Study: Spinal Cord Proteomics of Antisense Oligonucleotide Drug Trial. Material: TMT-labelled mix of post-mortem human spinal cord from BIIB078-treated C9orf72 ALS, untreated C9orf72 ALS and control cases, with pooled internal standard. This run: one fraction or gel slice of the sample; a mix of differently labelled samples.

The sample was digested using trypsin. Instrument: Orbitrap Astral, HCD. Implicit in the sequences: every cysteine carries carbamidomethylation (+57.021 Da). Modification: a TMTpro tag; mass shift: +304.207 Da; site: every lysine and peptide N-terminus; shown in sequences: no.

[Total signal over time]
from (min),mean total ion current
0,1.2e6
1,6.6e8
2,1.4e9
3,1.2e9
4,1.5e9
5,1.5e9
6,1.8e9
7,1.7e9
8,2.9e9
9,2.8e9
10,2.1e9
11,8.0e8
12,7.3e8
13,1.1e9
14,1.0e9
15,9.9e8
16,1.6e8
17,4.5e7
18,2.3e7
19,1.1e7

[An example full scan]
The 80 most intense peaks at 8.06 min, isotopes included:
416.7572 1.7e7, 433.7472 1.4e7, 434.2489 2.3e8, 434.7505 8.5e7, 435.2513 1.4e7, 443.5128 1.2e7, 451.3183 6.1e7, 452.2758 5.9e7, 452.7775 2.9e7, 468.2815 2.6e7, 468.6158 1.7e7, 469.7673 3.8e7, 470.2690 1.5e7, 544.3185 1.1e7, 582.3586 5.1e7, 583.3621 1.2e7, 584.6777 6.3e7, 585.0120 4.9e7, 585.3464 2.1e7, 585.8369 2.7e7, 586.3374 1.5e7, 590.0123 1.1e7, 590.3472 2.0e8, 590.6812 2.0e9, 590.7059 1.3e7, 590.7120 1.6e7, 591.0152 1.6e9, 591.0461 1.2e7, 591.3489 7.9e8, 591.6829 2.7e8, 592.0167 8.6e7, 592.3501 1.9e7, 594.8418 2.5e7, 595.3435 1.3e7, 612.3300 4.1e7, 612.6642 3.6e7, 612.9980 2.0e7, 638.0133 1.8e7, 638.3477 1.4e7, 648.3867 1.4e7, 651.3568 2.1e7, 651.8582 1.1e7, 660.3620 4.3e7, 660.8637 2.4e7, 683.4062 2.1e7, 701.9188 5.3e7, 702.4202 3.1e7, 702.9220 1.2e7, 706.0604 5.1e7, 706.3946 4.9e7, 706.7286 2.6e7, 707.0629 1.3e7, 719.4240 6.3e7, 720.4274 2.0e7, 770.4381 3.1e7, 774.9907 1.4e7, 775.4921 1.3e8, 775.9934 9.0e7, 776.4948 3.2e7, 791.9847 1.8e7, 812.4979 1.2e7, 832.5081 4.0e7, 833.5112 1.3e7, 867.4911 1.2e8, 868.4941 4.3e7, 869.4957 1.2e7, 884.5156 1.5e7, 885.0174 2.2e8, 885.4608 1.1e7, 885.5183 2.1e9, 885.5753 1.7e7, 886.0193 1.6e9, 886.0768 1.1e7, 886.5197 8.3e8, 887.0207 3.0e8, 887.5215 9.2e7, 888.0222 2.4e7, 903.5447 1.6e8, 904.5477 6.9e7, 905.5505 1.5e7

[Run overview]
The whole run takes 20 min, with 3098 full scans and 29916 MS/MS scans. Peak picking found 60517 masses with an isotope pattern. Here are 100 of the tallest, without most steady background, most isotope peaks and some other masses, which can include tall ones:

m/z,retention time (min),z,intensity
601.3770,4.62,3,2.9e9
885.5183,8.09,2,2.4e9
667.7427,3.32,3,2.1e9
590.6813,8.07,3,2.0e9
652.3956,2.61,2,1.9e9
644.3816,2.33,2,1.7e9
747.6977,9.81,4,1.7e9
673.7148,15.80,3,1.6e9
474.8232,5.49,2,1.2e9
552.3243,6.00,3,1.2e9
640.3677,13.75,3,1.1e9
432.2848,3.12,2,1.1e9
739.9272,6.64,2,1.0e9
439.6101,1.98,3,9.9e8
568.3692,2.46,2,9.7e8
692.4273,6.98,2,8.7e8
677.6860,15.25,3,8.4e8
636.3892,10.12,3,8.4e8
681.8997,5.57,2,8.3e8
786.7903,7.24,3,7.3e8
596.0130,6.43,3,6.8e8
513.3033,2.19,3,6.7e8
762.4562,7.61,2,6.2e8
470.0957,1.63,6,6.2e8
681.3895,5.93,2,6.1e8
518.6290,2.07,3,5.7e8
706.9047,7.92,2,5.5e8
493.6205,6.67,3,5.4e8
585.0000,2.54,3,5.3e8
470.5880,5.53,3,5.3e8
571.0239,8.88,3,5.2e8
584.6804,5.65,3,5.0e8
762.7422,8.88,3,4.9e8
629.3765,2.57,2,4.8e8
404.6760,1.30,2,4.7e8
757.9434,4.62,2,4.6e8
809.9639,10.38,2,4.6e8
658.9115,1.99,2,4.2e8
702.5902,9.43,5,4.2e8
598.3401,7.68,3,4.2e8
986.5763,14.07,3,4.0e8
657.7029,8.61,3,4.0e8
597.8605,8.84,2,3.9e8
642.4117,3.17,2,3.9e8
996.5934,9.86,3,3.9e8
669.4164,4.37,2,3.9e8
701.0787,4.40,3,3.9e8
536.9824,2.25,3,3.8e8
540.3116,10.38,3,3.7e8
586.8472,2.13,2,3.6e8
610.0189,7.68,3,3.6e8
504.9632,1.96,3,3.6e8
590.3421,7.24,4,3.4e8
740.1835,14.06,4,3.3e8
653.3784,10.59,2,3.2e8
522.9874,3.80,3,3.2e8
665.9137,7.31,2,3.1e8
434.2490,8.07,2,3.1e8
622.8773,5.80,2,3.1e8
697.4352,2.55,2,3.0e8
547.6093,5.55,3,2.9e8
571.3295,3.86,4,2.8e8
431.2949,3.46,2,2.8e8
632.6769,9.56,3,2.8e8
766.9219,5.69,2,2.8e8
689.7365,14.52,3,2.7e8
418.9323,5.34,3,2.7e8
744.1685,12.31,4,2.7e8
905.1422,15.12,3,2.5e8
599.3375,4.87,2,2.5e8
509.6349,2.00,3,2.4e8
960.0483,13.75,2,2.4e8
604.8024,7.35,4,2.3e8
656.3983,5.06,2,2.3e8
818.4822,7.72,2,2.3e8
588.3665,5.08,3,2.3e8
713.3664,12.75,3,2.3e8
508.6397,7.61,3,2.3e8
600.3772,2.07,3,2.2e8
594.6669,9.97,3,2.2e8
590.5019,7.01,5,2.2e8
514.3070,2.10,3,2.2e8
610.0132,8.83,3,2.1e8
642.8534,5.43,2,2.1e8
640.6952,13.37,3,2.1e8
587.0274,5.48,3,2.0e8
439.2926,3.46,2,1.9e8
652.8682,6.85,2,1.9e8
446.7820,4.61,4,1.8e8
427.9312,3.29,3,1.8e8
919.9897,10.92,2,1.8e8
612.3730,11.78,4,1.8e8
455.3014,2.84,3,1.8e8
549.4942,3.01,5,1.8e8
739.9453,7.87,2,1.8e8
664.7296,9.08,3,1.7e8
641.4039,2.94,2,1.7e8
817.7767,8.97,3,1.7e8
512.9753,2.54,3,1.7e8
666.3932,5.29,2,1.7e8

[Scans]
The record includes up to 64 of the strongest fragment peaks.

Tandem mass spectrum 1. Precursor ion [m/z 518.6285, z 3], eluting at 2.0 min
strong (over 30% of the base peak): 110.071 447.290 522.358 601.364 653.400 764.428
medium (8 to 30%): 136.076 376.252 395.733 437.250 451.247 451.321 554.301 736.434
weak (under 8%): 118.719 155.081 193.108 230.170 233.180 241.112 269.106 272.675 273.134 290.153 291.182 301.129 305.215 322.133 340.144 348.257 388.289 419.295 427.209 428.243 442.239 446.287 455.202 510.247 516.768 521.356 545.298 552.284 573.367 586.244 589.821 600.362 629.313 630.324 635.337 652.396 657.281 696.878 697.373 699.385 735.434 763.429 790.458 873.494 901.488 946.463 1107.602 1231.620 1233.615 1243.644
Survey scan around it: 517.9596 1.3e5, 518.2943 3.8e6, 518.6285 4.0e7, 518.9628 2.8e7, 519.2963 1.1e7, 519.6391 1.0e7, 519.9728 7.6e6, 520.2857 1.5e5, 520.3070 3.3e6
Top candidate: AAPGYHMAK [very high]
Protein: Glycogen phosphorylase, muscle form (PYGM, P11217) (or a close relative)
Peak labels:
| m/z | ion |
|---|---|
| 110.071 | immonium H |
| 136.076 | immonium Y |
| 155.081 | int(PG) |
| 241.112 | int(HM-CO) |
| 269.106 | int(HM) |
| 273.134 | int(YH-CO) |
| 301.129 | int(YH) |
| 305.215 | intact tag |
| 340.144 | int(HMA) |
| 348.257 | a1 |
| 376.252 | b1 |
| 395.733 | y4(2+) |
| 419.295 | a2 |
| 442.239 | b6-H2O(2+) |
| 447.290 | b2 |
| 451.247 | b6(2+) |
| 451.321 | y1 |
| 455.202 | int(PGYH) |
| 516.768 | b7(2+) |
| 522.358 | y2 |
| 552.284 | b8(2+) |
| 554.301 | y7(2+) |
| 573.367 | a4 |
| 586.244 | int(PGYHM) |
| 589.821 | y8(2+) |
| 601.364 | b4 |
| 653.400 | y3 |
| 657.281 | int(PGYHMA) |
| 736.434 | a5 |
| 764.428 | b5 |
| 790.458 | y4 |
| 873.494 | a6 |
| 901.488 | b6 |
| 1107.602 | y7 |

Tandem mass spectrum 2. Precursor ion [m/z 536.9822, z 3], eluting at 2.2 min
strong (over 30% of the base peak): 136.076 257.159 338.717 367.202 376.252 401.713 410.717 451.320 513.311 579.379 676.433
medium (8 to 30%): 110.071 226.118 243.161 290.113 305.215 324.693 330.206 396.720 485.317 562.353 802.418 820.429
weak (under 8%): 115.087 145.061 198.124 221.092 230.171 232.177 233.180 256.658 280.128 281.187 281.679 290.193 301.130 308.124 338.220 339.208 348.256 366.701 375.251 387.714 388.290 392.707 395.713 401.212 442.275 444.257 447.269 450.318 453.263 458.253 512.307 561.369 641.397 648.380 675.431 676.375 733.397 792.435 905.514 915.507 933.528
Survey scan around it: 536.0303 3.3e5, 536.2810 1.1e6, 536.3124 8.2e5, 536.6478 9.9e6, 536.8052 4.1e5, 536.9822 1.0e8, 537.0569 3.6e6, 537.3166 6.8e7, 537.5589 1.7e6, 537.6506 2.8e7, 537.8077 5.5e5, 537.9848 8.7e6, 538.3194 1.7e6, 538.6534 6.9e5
Top candidate: AHYGSLPQK [very high]
Protein: Myelin basic protein (MBP, P02686)
Peak labels:
| m/z | ion |
|---|---|
| 110.071 | immonium H |
| 136.076 | immonium Y |
| 145.061 | int(GS) |
| 198.124 | int(PQ-CO) |
| 221.092 | int(YG) |
| 226.118 | int(PQ) |
| 257.159 | b2(2+) |
| 281.679 | y2-NH3(2+) |
| 290.113 | int(YGS-H2O) |
| 290.193 | y2(2+) |
| 301.130 | int(HY) |
| 305.215 | intact tag |
| 308.124 | int(YGS) |
| 330.206 | y3-NH3(2+) |
| 338.717 | y3(2+) |
| 348.256 | a1 |
| 367.202 | b4(2+) |
| 376.252 | b1 |
| 401.713 | b5-H2O(2+) |
| 410.717 | b5(2+) |
| 451.320 | y1 |
| 458.253 | b6-H2O(2+) |
| 485.317 | a2 |
| 513.311 | b2 |
| 561.369 | y2-H2O |
| 562.353 | y2-NH3 |
| 579.379 | y2 |
| 648.380 | a3 |
| 676.375 | b3 |
| 676.433 | y3 |
| 733.397 | b4 |
| 792.435 | a5 |
| 802.418 | b5-H2O |
| 820.429 | b5 |
| 915.507 | b6-H2O |

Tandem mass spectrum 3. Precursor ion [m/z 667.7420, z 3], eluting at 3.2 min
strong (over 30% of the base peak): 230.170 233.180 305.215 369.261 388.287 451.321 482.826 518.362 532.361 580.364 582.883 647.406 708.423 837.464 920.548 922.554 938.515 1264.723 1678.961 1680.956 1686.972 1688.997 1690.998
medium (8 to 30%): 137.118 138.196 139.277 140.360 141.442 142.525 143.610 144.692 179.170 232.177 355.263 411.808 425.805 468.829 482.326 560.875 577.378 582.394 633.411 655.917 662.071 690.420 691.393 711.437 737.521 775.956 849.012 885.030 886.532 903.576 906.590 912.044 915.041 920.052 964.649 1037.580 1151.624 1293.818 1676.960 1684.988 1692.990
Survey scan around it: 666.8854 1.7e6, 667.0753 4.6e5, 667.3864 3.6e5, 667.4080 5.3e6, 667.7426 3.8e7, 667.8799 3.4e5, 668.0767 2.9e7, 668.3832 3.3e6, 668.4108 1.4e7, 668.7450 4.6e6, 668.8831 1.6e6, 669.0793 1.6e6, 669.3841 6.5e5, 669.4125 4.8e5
Top candidate: KLNVTEQEK [very high]
Protein: Alpha-enolase (ENO1, P06733)
Peak labels:
| m/z | ion |
|---|---|
| 305.215 | intact tag |
| 369.261 | b1(2+) |
| 425.805 | b2(2+) |
| 451.321 | y1 |
| 482.826 | b3(2+) |
| 532.361 | b4(2+) |
| 580.364 | y2 |
| 582.883 | b5(2+) |
| 647.406 | b6(2+) |
| 662.071 | parent-NH3(3+) |
| 690.420 | y3-H2O |
| 691.393 | y3-NH3 |
| 708.423 | y3 |
| 711.437 | b7(2+) |
| 737.521 | b1 |
| 775.956 | b8(2+) |
| 837.464 | y4 |
| 938.515 | y5 |
| 964.649 | b3 |
| 1037.580 | y6 |
| 1151.624 | y7 |
| 1264.723 | y8 |
| 1293.818 | b6 |

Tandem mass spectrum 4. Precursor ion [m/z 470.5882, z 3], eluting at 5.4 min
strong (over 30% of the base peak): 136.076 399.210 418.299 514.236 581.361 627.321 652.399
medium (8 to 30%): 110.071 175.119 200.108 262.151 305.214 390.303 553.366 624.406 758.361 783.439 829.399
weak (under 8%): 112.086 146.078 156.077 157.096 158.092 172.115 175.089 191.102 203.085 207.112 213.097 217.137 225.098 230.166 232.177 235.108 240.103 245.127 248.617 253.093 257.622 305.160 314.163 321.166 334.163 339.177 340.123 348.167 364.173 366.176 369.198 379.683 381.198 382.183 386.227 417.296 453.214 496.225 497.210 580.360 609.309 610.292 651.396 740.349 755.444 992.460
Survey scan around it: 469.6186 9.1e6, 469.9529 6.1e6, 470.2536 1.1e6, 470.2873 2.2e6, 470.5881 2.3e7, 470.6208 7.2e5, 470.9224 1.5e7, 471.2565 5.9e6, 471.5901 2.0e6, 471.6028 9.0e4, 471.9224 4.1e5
Top candidate: LYAMLDHSR [very high]
Protein: Myelin protein P0 (MPZ, P25189)
Peak labels:
| m/z | ion |
|---|---|
| 110.071 | immonium H |
| 112.086 | immonium R-NH3 |
| 136.076 | immonium Y |
| 158.092 | y1-NH3 |
| 175.089 | int(AM-CO) |
| 175.119 | y1 |
| 191.102 | y3-H2O(2+) |
| 200.108 | y3(2+) |
| 203.085 | int(AM) |
| 207.112 | int(YA-CO) |
| 225.098 | int(HS) |
| 235.108 | int(YA) |
| 245.127 | y2-NH3 |
| 248.617 | y4-H2O(2+) |
| 253.093 | int(DH) |
| 257.622 | y4(2+) |
| 262.151 | y2 |
| 305.160 | y5-H2O(2+) |
| 305.214 | intact tag |
| 314.163 | y5(2+) |
| 340.123 | int(DHS) |
| 366.176 | int(LDH) |
| 379.683 | y6(2+) |
| 381.198 | y3-H2O |
| 382.183 | y3-NH3 |
| 390.303 | a1 |
| 399.210 | y3 |
| 418.299 | b1 |
| 496.225 | y4-H2O |
| 497.210 | y4-NH3 |
| 514.236 | y4 |
| 553.366 | a2 |
| 581.361 | b2 |
| 609.309 | y5-H2O |
| 610.292 | y5-NH3 |
| 624.406 | a3 |
| 627.321 | y5 |
| 652.399 | b3 |
| 740.349 | y6-H2O |
| 755.444 | a4 |
| 758.361 | y6 |
| 783.439 | b4 |
| 829.399 | y7 |
| 992.460 | y8 |

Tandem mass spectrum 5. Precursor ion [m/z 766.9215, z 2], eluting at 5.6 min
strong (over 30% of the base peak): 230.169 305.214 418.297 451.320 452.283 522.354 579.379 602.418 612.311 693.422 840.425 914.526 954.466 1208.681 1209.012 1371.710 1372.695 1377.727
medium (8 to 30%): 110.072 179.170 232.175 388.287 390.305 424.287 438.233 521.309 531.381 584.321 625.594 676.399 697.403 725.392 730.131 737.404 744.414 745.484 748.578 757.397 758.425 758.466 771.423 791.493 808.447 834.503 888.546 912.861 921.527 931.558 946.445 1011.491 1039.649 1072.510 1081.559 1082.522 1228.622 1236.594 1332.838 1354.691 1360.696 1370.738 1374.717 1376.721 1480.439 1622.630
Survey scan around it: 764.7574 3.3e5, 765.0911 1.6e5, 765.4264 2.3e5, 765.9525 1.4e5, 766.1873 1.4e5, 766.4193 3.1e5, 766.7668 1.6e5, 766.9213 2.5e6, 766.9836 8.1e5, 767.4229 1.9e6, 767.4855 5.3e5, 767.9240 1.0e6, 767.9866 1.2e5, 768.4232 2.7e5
Top candidate: FCLDNGAK [very high]
Protein: Phosphoglycerate kinase 1 (PGK1, P00558)
Peak labels:
| m/z | ion |
|---|---|
| 305.214 | intact tag |
| 424.287 | a1 |
| 451.320 | y1 |
| 452.283 | b1 |
| 522.354 | y2 |
| 579.379 | y3 |
| 584.321 | a2 |
| 612.311 | b2 |
| 676.399 | y4-NH3 |
| 693.422 | y4 |
| 697.403 | a3 |
| 725.392 | b3 |
| 808.447 | y5 |
| 840.425 | b4 |
| 921.527 | y6 |
| 954.466 | b5 |
| 1011.491 | b6 |
| 1081.559 | y7 |
| 1082.522 | b7 |

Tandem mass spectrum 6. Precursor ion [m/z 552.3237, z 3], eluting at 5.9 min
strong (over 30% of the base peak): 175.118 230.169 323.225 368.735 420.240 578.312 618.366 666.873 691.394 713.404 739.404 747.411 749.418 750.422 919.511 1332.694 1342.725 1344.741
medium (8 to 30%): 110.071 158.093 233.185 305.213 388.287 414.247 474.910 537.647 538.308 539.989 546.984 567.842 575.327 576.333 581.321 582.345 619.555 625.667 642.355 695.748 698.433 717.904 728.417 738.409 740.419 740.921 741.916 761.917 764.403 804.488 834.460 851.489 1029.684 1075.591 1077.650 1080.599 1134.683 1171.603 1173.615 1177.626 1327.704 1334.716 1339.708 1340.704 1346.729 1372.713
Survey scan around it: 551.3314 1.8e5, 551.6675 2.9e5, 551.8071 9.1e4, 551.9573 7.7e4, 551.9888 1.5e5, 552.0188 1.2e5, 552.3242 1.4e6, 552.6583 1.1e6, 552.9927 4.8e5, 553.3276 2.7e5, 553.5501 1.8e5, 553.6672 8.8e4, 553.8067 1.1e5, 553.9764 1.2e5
Top candidate: DSLALDKER [moderate] / DSALLDKER [very low]
Two adjacent residues could be the other way round.
Protein: Zinc finger CCCH domain-containing protein 13 (ZC3H13, Q5T200), if the peptide is right
Peak labels (top candidate):
| m/z | ion |
|---|---|
| 158.093 | y1-NH3 |
| 175.118 | y1 |
| 305.213 | intact tag |
| 368.735 | y3(2+) |
| 420.240 | b1 |
| 618.366 | y8(2+) |
| 691.394 | b4 |
| 740.921 | b8(2+) |
| 804.488 | b5 |
| 834.460 | y4-NH3 |
| 851.489 | y4 |
| 919.511 | b6 |

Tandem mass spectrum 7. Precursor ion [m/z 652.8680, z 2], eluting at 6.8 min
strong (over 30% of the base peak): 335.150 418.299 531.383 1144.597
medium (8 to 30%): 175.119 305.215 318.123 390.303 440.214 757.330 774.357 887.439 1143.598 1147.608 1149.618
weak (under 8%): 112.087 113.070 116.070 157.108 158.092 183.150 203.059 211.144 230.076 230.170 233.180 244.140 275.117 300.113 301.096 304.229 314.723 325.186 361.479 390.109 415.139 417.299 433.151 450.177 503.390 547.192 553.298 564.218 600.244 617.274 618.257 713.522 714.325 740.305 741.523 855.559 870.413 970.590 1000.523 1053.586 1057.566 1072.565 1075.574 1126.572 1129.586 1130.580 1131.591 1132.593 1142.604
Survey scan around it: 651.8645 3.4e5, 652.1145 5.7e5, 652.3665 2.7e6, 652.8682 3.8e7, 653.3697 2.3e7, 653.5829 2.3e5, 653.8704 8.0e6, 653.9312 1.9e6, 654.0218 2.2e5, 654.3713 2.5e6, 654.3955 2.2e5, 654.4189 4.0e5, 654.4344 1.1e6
Top candidate: LLPLNDCR [very high]
Protein: Cofilin-2 (CFL2, Q9Y281)
Peak labels:
| m/z | ion |
|---|---|
| 112.087 | immonium R-NH3 |
| 157.108 | y1-H2O |
| 158.092 | y1-NH3 |
| 175.119 | y1 |
| 183.150 | int(LP-CO) |
| 211.144 | int(LP) |
| 230.076 | int(ND) |
| 305.215 | intact tag |
| 318.123 | y2-NH3 |
| 325.186 | int(PLN) |
| 335.150 | y2 |
| 390.109 | int(NDC) |
| 390.303 | a1 |
| 418.299 | b1 |
| 433.151 | y3-NH3 |
| 440.214 | int(PLND) |
| 450.177 | y3 |
| 503.390 | a2 |
| 531.383 | b2 |
| 547.192 | y4-NH3 |
| 564.218 | y4 |
| 600.244 | int(PLNDC) |
| 713.522 | a4 |
| 741.523 | b4 |
| 757.330 | y6-NH3 |
| 774.357 | y6 |
| 855.559 | b5 |
| 870.413 | y7-NH3 |
| 887.439 | y7 |
| 970.590 | b6 |

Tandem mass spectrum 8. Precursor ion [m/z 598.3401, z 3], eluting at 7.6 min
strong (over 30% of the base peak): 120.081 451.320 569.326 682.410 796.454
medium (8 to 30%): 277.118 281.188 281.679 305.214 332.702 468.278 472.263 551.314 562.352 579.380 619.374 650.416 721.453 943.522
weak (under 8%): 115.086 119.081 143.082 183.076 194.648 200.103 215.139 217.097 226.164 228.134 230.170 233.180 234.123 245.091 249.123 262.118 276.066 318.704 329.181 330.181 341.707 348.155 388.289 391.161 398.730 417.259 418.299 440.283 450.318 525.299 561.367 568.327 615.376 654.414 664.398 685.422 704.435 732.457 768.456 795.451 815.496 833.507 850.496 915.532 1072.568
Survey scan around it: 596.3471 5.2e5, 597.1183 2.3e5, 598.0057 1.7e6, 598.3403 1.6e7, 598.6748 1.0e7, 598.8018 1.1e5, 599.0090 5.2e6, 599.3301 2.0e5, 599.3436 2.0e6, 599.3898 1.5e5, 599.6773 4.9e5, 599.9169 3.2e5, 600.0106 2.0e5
Top candidate: YTLNFEAAQK [very high]
Protein: Versican core protein (VCAN, P13611)
Peak labels:
| m/z | ion |
|---|---|
| 115.086 | int(AA-CO) |
| 120.081 | immonium F |
| 143.082 | int(AA) |
| 200.103 | int(AQ) |
| 215.139 | int(TL) |
| 226.164 | y1(2+) |
| 228.134 | int(LN) |
| 234.123 | int(NF-CO) |
| 249.123 | int(FE-CO) |
| 262.118 | int(NF) |
| 277.118 | int(FE) |
| 281.679 | y2-NH3(2+) |
| 305.214 | intact tag |
| 329.181 | int(TLN) |
| 348.155 | int(FEA) |
| 391.161 | int(NFE) |
| 440.283 | a1 |
| 451.320 | y1 |
| 468.278 | b1 |
| 551.314 | b2-H2O |
| 561.367 | y2-H2O |
| 562.352 | y2-NH3 |
| 569.326 | b2 |
| 579.380 | y2 |
| 650.416 | y3 |
| 654.414 | a3 |
| 664.398 | b3-H2O |
| 682.410 | b3 |
| 721.453 | y4 |
| 768.456 | a4 |
| 796.454 | b4 |
| 850.496 | y5 |
| 915.532 | a5 |
| 943.522 | b5 |
| 1072.568 | b6 |

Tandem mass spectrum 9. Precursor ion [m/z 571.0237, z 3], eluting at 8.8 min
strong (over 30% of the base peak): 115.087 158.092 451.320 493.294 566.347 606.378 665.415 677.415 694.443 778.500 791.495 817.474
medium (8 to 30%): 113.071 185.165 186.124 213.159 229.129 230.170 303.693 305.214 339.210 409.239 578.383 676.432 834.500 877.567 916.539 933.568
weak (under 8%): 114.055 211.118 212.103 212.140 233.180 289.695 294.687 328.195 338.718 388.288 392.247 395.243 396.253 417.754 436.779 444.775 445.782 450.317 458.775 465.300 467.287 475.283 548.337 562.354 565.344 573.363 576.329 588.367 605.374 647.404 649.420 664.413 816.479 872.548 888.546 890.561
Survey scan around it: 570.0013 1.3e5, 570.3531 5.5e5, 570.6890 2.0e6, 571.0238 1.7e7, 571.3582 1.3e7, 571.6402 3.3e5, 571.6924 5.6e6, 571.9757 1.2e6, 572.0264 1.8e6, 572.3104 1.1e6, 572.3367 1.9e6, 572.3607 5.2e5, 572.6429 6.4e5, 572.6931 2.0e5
Top candidate: STLAR[Deamidated]VIVDK [high]
Protein: 2',3'-cyclic-nucleotide 3'-phosphodiesterase (CNP, P09543)
Peak labels:
| m/z | ion |
|---|---|
| 185.165 | int(VI-CO) |
| 213.159 | int(VI) |
| 229.129 | int(AR[Deamidated]) |
| 305.214 | intact tag |
| 328.195 | int(AR[Deamidated]V) |
| 392.247 | b1 |
| 409.239 | b5-NH3(2+) |
| 417.754 | b5(2+) |
| 451.320 | y1 |
| 458.775 | b6-NH3(2+) |
| 465.300 | a2 |
| 467.287 | b6(2+) |
| 475.283 | b2-H2O |
| 493.294 | b2 |
| 548.337 | y2-H2O |
| 565.344 | parent-NH3(3+) |
| 566.347 | y2 |
| 573.363 | b8(2+) |
| 578.383 | a3 |
| 588.367 | b3-H2O |
| 606.378 | b3 |
| 647.404 | y3-H2O |
| 649.420 | a4 |
| 665.415 | y3 |
| 677.415 | b4 |
| 778.500 | y4 |
| 817.474 | b5-NH3 |
| 834.500 | b5 |
| 877.567 | y5 |
| 916.539 | b6-NH3 |
| 933.568 | b6 |

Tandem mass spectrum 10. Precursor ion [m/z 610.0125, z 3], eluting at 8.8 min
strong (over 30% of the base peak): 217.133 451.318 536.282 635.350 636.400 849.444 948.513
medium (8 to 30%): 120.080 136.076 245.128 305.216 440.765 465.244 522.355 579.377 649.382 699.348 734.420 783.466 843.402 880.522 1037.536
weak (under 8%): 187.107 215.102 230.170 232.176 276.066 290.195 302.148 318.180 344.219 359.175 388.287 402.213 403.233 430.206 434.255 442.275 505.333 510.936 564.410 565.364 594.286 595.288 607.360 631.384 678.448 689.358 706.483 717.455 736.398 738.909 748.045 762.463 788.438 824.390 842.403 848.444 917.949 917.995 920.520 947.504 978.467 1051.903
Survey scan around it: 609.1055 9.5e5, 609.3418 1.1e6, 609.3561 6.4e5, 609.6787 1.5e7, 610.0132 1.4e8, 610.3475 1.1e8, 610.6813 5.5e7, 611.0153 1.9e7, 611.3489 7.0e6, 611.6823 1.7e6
Top candidate: CAVVDVPFGGAK [very high]
Protein: Glutamate dehydrogenase 1, mitochondrial (GLUD1, P00367) (or a close relative)
Peak labels:
| m/z | ion |
|---|---|
| 120.080 | immonium F |
| 187.107 | int(VD-CO) |
| 215.102 | int(VD) |
| 217.133 | int(PF-CO) |
| 245.128 | int(PF) |
| 290.195 | y3(2+) |
| 302.148 | int(PFG) |
| 305.216 | intact tag |
| 430.206 | int(PFGGA) |
| 440.765 | y6(2+) |
| 451.318 | y1 |
| 465.244 | b1 |
| 505.333 | y2-NH3 |
| 522.355 | y2 |
| 536.282 | b2 |
| 579.377 | y3 |
| 607.360 | a3 |
| 635.350 | b3 |
| 636.400 | y4 |
| 734.420 | b4 |
| 783.466 | y5 |
| 849.444 | b5 |
| 880.522 | y6 |
| 920.520 | a6 |
| 948.513 | b6 |

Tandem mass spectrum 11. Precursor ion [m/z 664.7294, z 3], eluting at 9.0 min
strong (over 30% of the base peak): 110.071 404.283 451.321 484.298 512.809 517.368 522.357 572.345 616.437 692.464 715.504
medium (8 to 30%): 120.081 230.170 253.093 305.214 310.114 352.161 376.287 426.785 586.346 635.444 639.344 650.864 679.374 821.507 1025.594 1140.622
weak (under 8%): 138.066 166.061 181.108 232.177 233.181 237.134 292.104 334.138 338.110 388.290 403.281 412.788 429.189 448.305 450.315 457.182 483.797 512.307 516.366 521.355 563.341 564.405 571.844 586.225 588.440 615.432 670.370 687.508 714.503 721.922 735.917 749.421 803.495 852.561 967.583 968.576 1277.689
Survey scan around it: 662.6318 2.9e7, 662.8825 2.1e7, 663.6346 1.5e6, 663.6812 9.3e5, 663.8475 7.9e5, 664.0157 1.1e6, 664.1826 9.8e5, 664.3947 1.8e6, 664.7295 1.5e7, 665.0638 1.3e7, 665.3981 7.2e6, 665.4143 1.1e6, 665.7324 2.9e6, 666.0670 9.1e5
Top candidate: VLVVHDGFEGLAK [very high]
Protein: ATP-dependent 6-phosphofructokinase, muscle type (PFKM, P08237)
Peak labels:
| m/z | ion |
|---|---|
| 110.071 | immonium H |
| 120.081 | immonium F |
| 237.134 | int(VH) |
| 253.093 | int(HD) |
| 305.214 | intact tag |
| 310.114 | int(HDG) |
| 334.138 | int(GFE) |
| 352.161 | int(VHD) |
| 376.287 | a1 |
| 404.283 | b1 |
| 426.785 | b5(2+) |
| 451.321 | y1 |
| 457.182 | int(HDGF) |
| 484.298 | b6(2+) |
| 512.809 | b7(2+) |
| 517.368 | b2 |
| 522.357 | y2 |
| 586.346 | b8(2+) |
| 588.440 | a3 |
| 616.437 | b3 |
| 635.444 | y3 |
| 639.344 | y9(2+) |
| 650.864 | b9(2+) |
| 670.370 | b10-H2O(2+) |
| 679.374 | b10(2+) |
| 687.508 | a4 |
| 692.464 | y4 |
| 715.504 | b4 |
| 735.917 | b11(2+) |
| 803.495 | y5-H2O |
| 821.507 | y5 |
| 852.561 | b5 |
| 967.583 | b6 |
| 968.576 | y6 |
| 1025.594 | y7 |
| 1140.622 | y8 |
| 1277.689 | y9 |

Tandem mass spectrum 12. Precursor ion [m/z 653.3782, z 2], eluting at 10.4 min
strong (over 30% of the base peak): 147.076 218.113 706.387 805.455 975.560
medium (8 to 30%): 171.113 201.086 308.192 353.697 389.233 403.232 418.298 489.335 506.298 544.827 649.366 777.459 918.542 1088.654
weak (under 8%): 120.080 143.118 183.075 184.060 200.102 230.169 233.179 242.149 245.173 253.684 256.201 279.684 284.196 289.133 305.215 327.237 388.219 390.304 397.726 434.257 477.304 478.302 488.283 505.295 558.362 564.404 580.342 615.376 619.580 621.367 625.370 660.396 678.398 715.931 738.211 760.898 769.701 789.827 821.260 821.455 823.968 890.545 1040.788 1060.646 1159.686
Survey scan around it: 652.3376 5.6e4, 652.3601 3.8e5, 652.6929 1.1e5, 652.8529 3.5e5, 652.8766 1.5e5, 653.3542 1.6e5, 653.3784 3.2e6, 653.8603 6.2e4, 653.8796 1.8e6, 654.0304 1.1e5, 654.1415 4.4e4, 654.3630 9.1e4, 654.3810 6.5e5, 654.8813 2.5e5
Top candidate: LACGVIGIAQ [very high]
Protein: Superoxide dismutase [Cu-Zn] (SOD1, P00441)
Peak labels:
| m/z | ion |
|---|---|
| 143.118 | int(IG-CO) |
| 147.076 | y1 |
| 171.113 | int(IG) |
| 200.102 | y2-H2O |
| 201.086 | y2-NH3 |
| 218.113 | y2 |
| 242.149 | int(GIA) |
| 284.196 | int(IGI) |
| 305.215 | intact tag |
| 388.219 | y4 |
| 390.304 | a1 |
| 418.298 | b1 |
| 489.335 | b2 |
| 621.367 | a3 |
| 649.366 | b3 |
| 706.387 | b4 |
| 777.459 | a5 |
| 805.455 | b5 |
| 890.545 | a6 |
| 918.542 | b6 |
| 975.560 | b7 |
| 1060.646 | a8 |
| 1088.654 | b8 |
| 1159.686 | b9 |

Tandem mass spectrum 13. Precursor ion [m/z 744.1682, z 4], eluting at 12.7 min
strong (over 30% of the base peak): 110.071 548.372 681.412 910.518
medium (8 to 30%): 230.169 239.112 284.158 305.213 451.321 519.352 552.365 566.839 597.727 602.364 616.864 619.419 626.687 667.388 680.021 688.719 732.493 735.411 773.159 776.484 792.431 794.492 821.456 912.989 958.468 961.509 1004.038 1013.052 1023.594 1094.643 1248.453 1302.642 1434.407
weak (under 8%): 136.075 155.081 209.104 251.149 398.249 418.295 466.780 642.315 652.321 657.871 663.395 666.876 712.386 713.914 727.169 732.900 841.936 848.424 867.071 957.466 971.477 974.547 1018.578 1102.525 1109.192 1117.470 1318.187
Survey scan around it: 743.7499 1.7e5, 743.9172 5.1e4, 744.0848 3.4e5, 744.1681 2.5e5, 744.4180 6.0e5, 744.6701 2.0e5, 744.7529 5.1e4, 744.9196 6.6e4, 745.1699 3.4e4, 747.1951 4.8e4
Top candidate: LTLYDIAHTPGVAADLSHIETK [very high]
Protein: Malate dehydrogenase, mitochondrial (MDH2, P40926)
Peak labels:
| m/z | ion |
|---|---|
| 110.071 | immonium H |
| 136.075 | immonium Y |
| 155.081 | int(PG) |
| 209.104 | int(AH) |
| 239.112 | int(HT) |
| 251.149 | int(HI) |
| 305.213 | intact tag |
| 418.295 | b1 |
| 451.321 | y1 |
| 519.352 | b2 |
| 552.365 | y2 |
| 657.871 | b9-H2O(2+) |
| 663.395 | y3-H2O |
| 666.876 | b9(2+) |
| 681.412 | y3 |
| 688.719 | y17(3+) |
| 735.411 | y11-H2O(2+) |
| 776.484 | y4-H2O |
| 794.492 | y4 |
| 821.456 | y13(2+) |
| 910.518 | b5 |
| 912.989 | b15-H2O(2+) |
| 1013.052 | b17-H2O(2+) |
| 1018.578 | y6 |
| 1023.594 | b6 |
| 1094.643 | b7 |

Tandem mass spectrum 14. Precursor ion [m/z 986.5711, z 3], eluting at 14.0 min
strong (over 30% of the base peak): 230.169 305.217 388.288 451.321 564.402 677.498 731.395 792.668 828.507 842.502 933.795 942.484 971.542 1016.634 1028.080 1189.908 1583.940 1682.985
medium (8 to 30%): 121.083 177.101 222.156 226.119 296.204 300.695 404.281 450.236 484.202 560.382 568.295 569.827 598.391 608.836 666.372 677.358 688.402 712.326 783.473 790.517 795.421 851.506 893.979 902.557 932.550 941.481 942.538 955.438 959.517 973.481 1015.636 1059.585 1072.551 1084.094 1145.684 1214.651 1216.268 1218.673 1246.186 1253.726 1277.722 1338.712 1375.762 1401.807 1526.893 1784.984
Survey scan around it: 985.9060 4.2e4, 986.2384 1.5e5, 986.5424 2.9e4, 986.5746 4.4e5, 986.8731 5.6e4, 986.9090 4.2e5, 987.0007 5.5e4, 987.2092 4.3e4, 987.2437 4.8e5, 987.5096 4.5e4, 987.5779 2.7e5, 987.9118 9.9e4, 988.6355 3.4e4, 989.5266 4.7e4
Top candidate: VFDEFKPLVEEPQNLIK [very high]
Protein: Albumin (ALB, P02768)
Peak labels:
| m/z | ion |
|---|---|
| 404.281 | b1 |
| 451.321 | y1 |
| 484.202 | int(EEPQ) |
| 564.402 | y2 |
| 568.295 | int(PLVEE) |
| 666.372 | b3 |
| 677.498 | y3 |
| 783.473 | y11-H2O(2+) |
| 790.517 | int(FKPL) |
| 795.421 | b4 |
| 842.502 | b9(2+) |
| 902.557 | y5-NH3 |
| 942.484 | b5 |
| 971.542 | b11(2+) |
| 1016.634 | y6 |
| 1084.094 | b13(2+) |
| 1145.684 | y7 |
| 1277.722 | y16(2+) |
| 1583.940 | y11 |

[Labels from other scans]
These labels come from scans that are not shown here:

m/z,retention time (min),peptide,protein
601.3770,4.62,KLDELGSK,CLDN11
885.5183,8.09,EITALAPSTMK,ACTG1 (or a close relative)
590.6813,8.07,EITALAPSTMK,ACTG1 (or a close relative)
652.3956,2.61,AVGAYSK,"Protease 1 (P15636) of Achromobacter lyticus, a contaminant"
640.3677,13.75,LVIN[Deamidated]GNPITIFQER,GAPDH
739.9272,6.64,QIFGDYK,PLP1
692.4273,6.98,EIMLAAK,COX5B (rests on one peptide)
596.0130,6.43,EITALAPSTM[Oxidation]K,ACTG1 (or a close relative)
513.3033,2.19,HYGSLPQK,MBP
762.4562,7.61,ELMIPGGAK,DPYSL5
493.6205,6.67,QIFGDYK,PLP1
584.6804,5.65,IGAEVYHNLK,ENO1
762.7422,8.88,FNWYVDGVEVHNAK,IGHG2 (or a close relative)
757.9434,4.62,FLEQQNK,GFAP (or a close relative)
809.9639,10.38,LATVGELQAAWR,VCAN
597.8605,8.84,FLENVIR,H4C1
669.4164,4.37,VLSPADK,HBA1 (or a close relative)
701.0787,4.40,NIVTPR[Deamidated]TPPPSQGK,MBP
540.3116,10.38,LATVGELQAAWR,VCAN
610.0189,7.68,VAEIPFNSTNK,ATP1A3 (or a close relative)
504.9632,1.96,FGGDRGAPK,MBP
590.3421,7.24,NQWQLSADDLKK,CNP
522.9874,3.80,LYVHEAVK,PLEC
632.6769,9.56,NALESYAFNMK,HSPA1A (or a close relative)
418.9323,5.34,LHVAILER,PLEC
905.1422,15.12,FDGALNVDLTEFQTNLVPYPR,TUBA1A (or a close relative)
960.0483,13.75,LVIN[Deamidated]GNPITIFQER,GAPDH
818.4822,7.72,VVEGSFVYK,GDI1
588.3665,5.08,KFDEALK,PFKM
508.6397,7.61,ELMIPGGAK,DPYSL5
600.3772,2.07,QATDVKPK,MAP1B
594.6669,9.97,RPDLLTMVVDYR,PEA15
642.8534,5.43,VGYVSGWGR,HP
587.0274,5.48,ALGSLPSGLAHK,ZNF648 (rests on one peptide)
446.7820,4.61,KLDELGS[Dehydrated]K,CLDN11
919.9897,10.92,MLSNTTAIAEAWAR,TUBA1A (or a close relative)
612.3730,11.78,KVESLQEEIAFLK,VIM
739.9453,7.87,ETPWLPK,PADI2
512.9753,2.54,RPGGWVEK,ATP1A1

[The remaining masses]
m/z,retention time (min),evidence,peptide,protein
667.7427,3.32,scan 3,KLNVTEQEK,ENO1
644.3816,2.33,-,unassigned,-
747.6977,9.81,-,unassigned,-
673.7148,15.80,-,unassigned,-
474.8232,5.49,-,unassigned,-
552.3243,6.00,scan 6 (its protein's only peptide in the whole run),DSLALDKER (uncertain),"ZC3H13, if the peptide is right (rests on one peptide)"
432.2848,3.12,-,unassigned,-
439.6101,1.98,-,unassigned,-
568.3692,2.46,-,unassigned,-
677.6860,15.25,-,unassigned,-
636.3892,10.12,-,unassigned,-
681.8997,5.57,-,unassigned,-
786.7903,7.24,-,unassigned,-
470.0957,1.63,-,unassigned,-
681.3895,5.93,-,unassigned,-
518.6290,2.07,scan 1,AAPGYHMAK,PYGM (or a close relative)
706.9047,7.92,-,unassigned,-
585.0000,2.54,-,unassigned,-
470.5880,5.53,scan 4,LYAMLDHSR,MPZ
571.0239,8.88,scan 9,STLAR[Deamidated]VIVDK,CNP
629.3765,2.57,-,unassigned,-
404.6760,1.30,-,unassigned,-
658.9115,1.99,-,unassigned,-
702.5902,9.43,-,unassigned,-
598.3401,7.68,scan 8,YTLNFEAAQK,VCAN
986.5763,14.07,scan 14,VFDEFKPLVEEPQNLIK,ALB
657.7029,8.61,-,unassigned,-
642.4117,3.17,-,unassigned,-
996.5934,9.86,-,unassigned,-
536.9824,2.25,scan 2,AHYGSLPQK,MBP
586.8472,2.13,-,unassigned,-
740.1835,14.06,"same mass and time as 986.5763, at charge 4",VFDEFKPLVEEPQNLIK,ALB
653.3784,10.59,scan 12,LACGVIGIAQ,SOD1
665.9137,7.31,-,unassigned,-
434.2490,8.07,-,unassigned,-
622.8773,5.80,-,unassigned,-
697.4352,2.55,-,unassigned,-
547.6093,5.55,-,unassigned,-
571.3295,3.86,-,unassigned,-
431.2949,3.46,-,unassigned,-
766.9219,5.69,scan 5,FCLDNGAK,PGK1
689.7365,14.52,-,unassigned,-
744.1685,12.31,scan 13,LTLYDIAHTPGVAADLSHIETK,MDH2
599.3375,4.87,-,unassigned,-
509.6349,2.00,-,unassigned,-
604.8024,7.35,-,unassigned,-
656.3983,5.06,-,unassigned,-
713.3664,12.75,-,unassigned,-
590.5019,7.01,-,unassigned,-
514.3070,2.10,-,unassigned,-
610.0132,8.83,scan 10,CAVVDVPFGGAK,GLUD1 (or a close relative)
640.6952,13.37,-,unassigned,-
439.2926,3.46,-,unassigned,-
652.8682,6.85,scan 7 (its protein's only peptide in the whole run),LLPLNDCR,CFL2 (rests on one peptide)
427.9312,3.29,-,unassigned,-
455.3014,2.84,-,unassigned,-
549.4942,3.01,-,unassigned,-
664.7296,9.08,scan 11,VLVVHDGFEGLAK,PFKM
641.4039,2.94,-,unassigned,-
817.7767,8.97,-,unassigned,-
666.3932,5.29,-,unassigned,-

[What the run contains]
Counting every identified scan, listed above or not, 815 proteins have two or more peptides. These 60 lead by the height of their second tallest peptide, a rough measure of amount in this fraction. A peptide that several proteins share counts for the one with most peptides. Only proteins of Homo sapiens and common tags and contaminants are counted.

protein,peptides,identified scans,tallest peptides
"Alpha-enolase (ENO1, P06733)",17,33,2.1e9 5.0e8 1.5e8
"Albumin (ALB, P02768)",17,24,1.6e9 4.0e8 1.7e7
"Myelin basic protein (MBP, P02686)",25,52,6.7e8 3.9e8 3.8e8
"Versican core protein (VCAN, P13611)",6,11,4.2e8 3.7e8 4.2e6
"2',3'-cyclic-nucleotide 3'-phosphodiesterase (CNP, P09543)",14,23,5.2e8 3.4e8 2.8e7
"Plectin (PLEC, Q15149)",23,34,3.2e8 2.7e8 1.4e8
"Tubulin alpha-1A chain (TUBA1A, Q71U36) (or a close relative)",17,30,2.5e8 1.8e8 5.9e7
"Glyceraldehyde-3-phosphate dehydrogenase (GAPDH, P04406)",16,26,1.1e9 1.7e8 3.6e7
"ATP-dependent 6-phosphofructokinase, muscle type (PFKM, P08237)",5,10,2.3e8 1.7e8 9.7e6
"Glial fibrillary acidic protein (GFAP, P14136)",37,79,4.6e8 1.6e8 1.3e8
"Microtubule-associated protein 1B (MAP1B, P46821)",20,32,2.2e8 1.3e8 9.7e7
"Heat shock cognate 71 kDa protein (HSPA8, P11142)",13,19,3.0e8 1.3e8 8.5e6
"Myelin protein P0 (MPZ, P25189)",8,18,5.3e8 1.3e8 3.3e6
"Rab GDP dissociation inhibitor alpha (GDI1, P31150)",2,6,2.3e8 1.3e8
"Hemoglobin subunit alpha (HBA1, P69905)",8,11,3.9e8 1.1e8 8.4e6
"Protease 1 (P15636, Achromobacter lyticus), a common contaminant",13,23,1.9e9 1.0e8 7.1e7
"Phosphatidylethanolamine-binding protein 1 (PEBP1, P30086)",6,11,1.4e8 9.9e7 3.7e6
"Dihydropyrimidinase-related protein 5 (DPYSL5, Q9BPU6)",4,7,6.2e8 9.6e7 3.2e6
"Vimentin (VIM, P08670)",9,15,1.8e8 8.2e7 3.2e6
"Spectrin beta chain, non-erythrocytic 1 (SPTBN1, Q01082)",18,27,8.8e7 7.5e7 1.1e7
"Hemoglobin subunit beta (HBB, P68871)",10,30,5.0e8 7.2e7 3.7e7
"Immunoglobulin heavy constant gamma 2 (IGHG2, P01859)",6,8,4.9e8 7.0e7 1.0e7
"Immunoglobulin heavy constant alpha 1 (IGHA1, P01876)",4,6,7.7e7 6.3e7 5.7e6
"Creatine kinase B-type (CKB, P12277)",10,23,1.2e8 6.1e7 3.9e7
"Neural cell adhesion molecule 1 (NCAM1, P13591)",8,12,1.2e8 5.5e7 2.0e7
"F-box only protein 2 (FBXO2, Q9UK22)",4,6,1.2e8 4.6e7 7.6e5
"Spectrin alpha chain, non-erythrocytic 1 (SPTAN1, Q13813)",17,24,4.8e7 4.4e7 1.9e7
"Neuroblast differentiation-associated protein AHNAK (AHNAK, Q09666)",23,38,5.3e7 4.0e7 3.3e7
"Clathrin heavy chain 1 (CLTC, Q00610)",15,27,1.2e8 3.9e7 3.7e7
"WD repeat-containing protein 1 (WDR1, O75083)",7,11,7.8e7 3.9e7 1.1e7
"Glycogen phosphorylase, muscle form (PYGM, P11217)",10,18,5.7e8 3.3e7 1.5e7
"Transcriptional activator protein Pur-alpha (PURA, Q00577)",2,3,3.4e7 3.2e7
"Filamin-C (FLNC, Q14315)",12,20,9.9e7 2.9e7 1.3e7
"Glutamate dehydrogenase 1, mitochondrial (GLUD1, P00367)",5,12,2.1e8 2.8e7 5.5e6
"Delta-aminolevulinic acid dehydratase (ALAD, P13716)",4,6,8.8e7 2.8e7 2.7e7
"Sodium/potassium-transporting ATPase subunit alpha-3 (ATP1A3, P13637)",12,18,3.6e8 2.7e7 2.3e7
"Ezrin (EZR, P15311)",8,11,7.3e7 2.7e7 2.2e7
"Aspartate aminotransferase, mitochondrial (GOT2, P00505)",4,6,4.1e7 2.7e7 1.1e7
"Endoplasmic reticulum chaperone BiP (HSPA5, P11021)",4,6,1.2e8 2.6e7 8.0e6
"Heat shock protein HSP 90-alpha (HSP90AA1, P07900)",8,12,5.9e8 2.4e7 2.0e7
"Neurofilament medium polypeptide (NEFM, P07197)",8,9,1.6e8 2.4e7 6.6e6
"Elongation factor 1-alpha 1 (EEF1A1, P68104) (or a close relative)",6,10,3.7e7 2.2e7 2.2e7
"Plastin-3 (PLS3, P13797)",5,10,7.8e7 2.2e7 1.3e6
"Aspartate aminotransferase, cytoplasmic (GOT1, P17174)",6,7,7.7e7 2.2e7 4.5e6
"Alpha-1-antitrypsin (SERPINA1, P01009)",5,6,5.9e7 2.2e7 1.2e7
"Platelet-activating factor acetylhydrolase IB subunit beta (PAFAH1B1, P43034)",3,6,4.4e7 2.2e7 2.3e6
"Histone H4 (H4C1, P62805)",3,4,3.9e8 2.1e7 6.7e6
"Peroxiredoxin-1 (PRDX1, Q06830)",8,13,2.7e8 2.0e7 6.5e6
"Ubiquitin carboxyl-terminal hydrolase isozyme L1 (UCHL1, P09936)",7,10,4.6e7 2.0e7 2.1e6
"Glucose-6-phosphate 1-dehydrogenase (G6PD, P11413)",2,4,3.4e7 2.0e7
"Alanine--tRNA ligase, cytoplasmic (AARS1, P49588)",5,7,5.7e7 1.9e7 3.3e6
"Tryptophan--tRNA ligase, cytoplasmic (WARS1, P23381)",2,4,3.2e7 1.9e7
"Gamma-enolase (ENO2, P09104)",5,9,2.0e7 1.7e7 2.7e6
"Biglycan (BGN, P21810)",4,8,7.0e7 1.7e7 6.9e6
"Small ribosomal subunit protein uS2B (RPSA2, A0A8I5KQE6) (or a close relative)",2,5,3.0e7 1.7e7
"Neurofilament light polypeptide (NEFL, P07196)",14,25,5.1e7 1.6e7 3.0e6
"V-type proton ATPase subunit C 1 (ATP6V1C1, P21283)",5,8,2.4e7 1.6e7 4.6e6
"Catalase (CAT, P04040)",4,5,3.1e7 1.6e7 6.2e6
Immunoglobulin gamma-1 heavy chain (P0DOX5),3,4,4.3e8 1.6e7 1.2e6
"V-type proton ATPase subunit H (ATP6V1H, Q9UI12)",5,8,1.7e7 1.5e7 2.1e6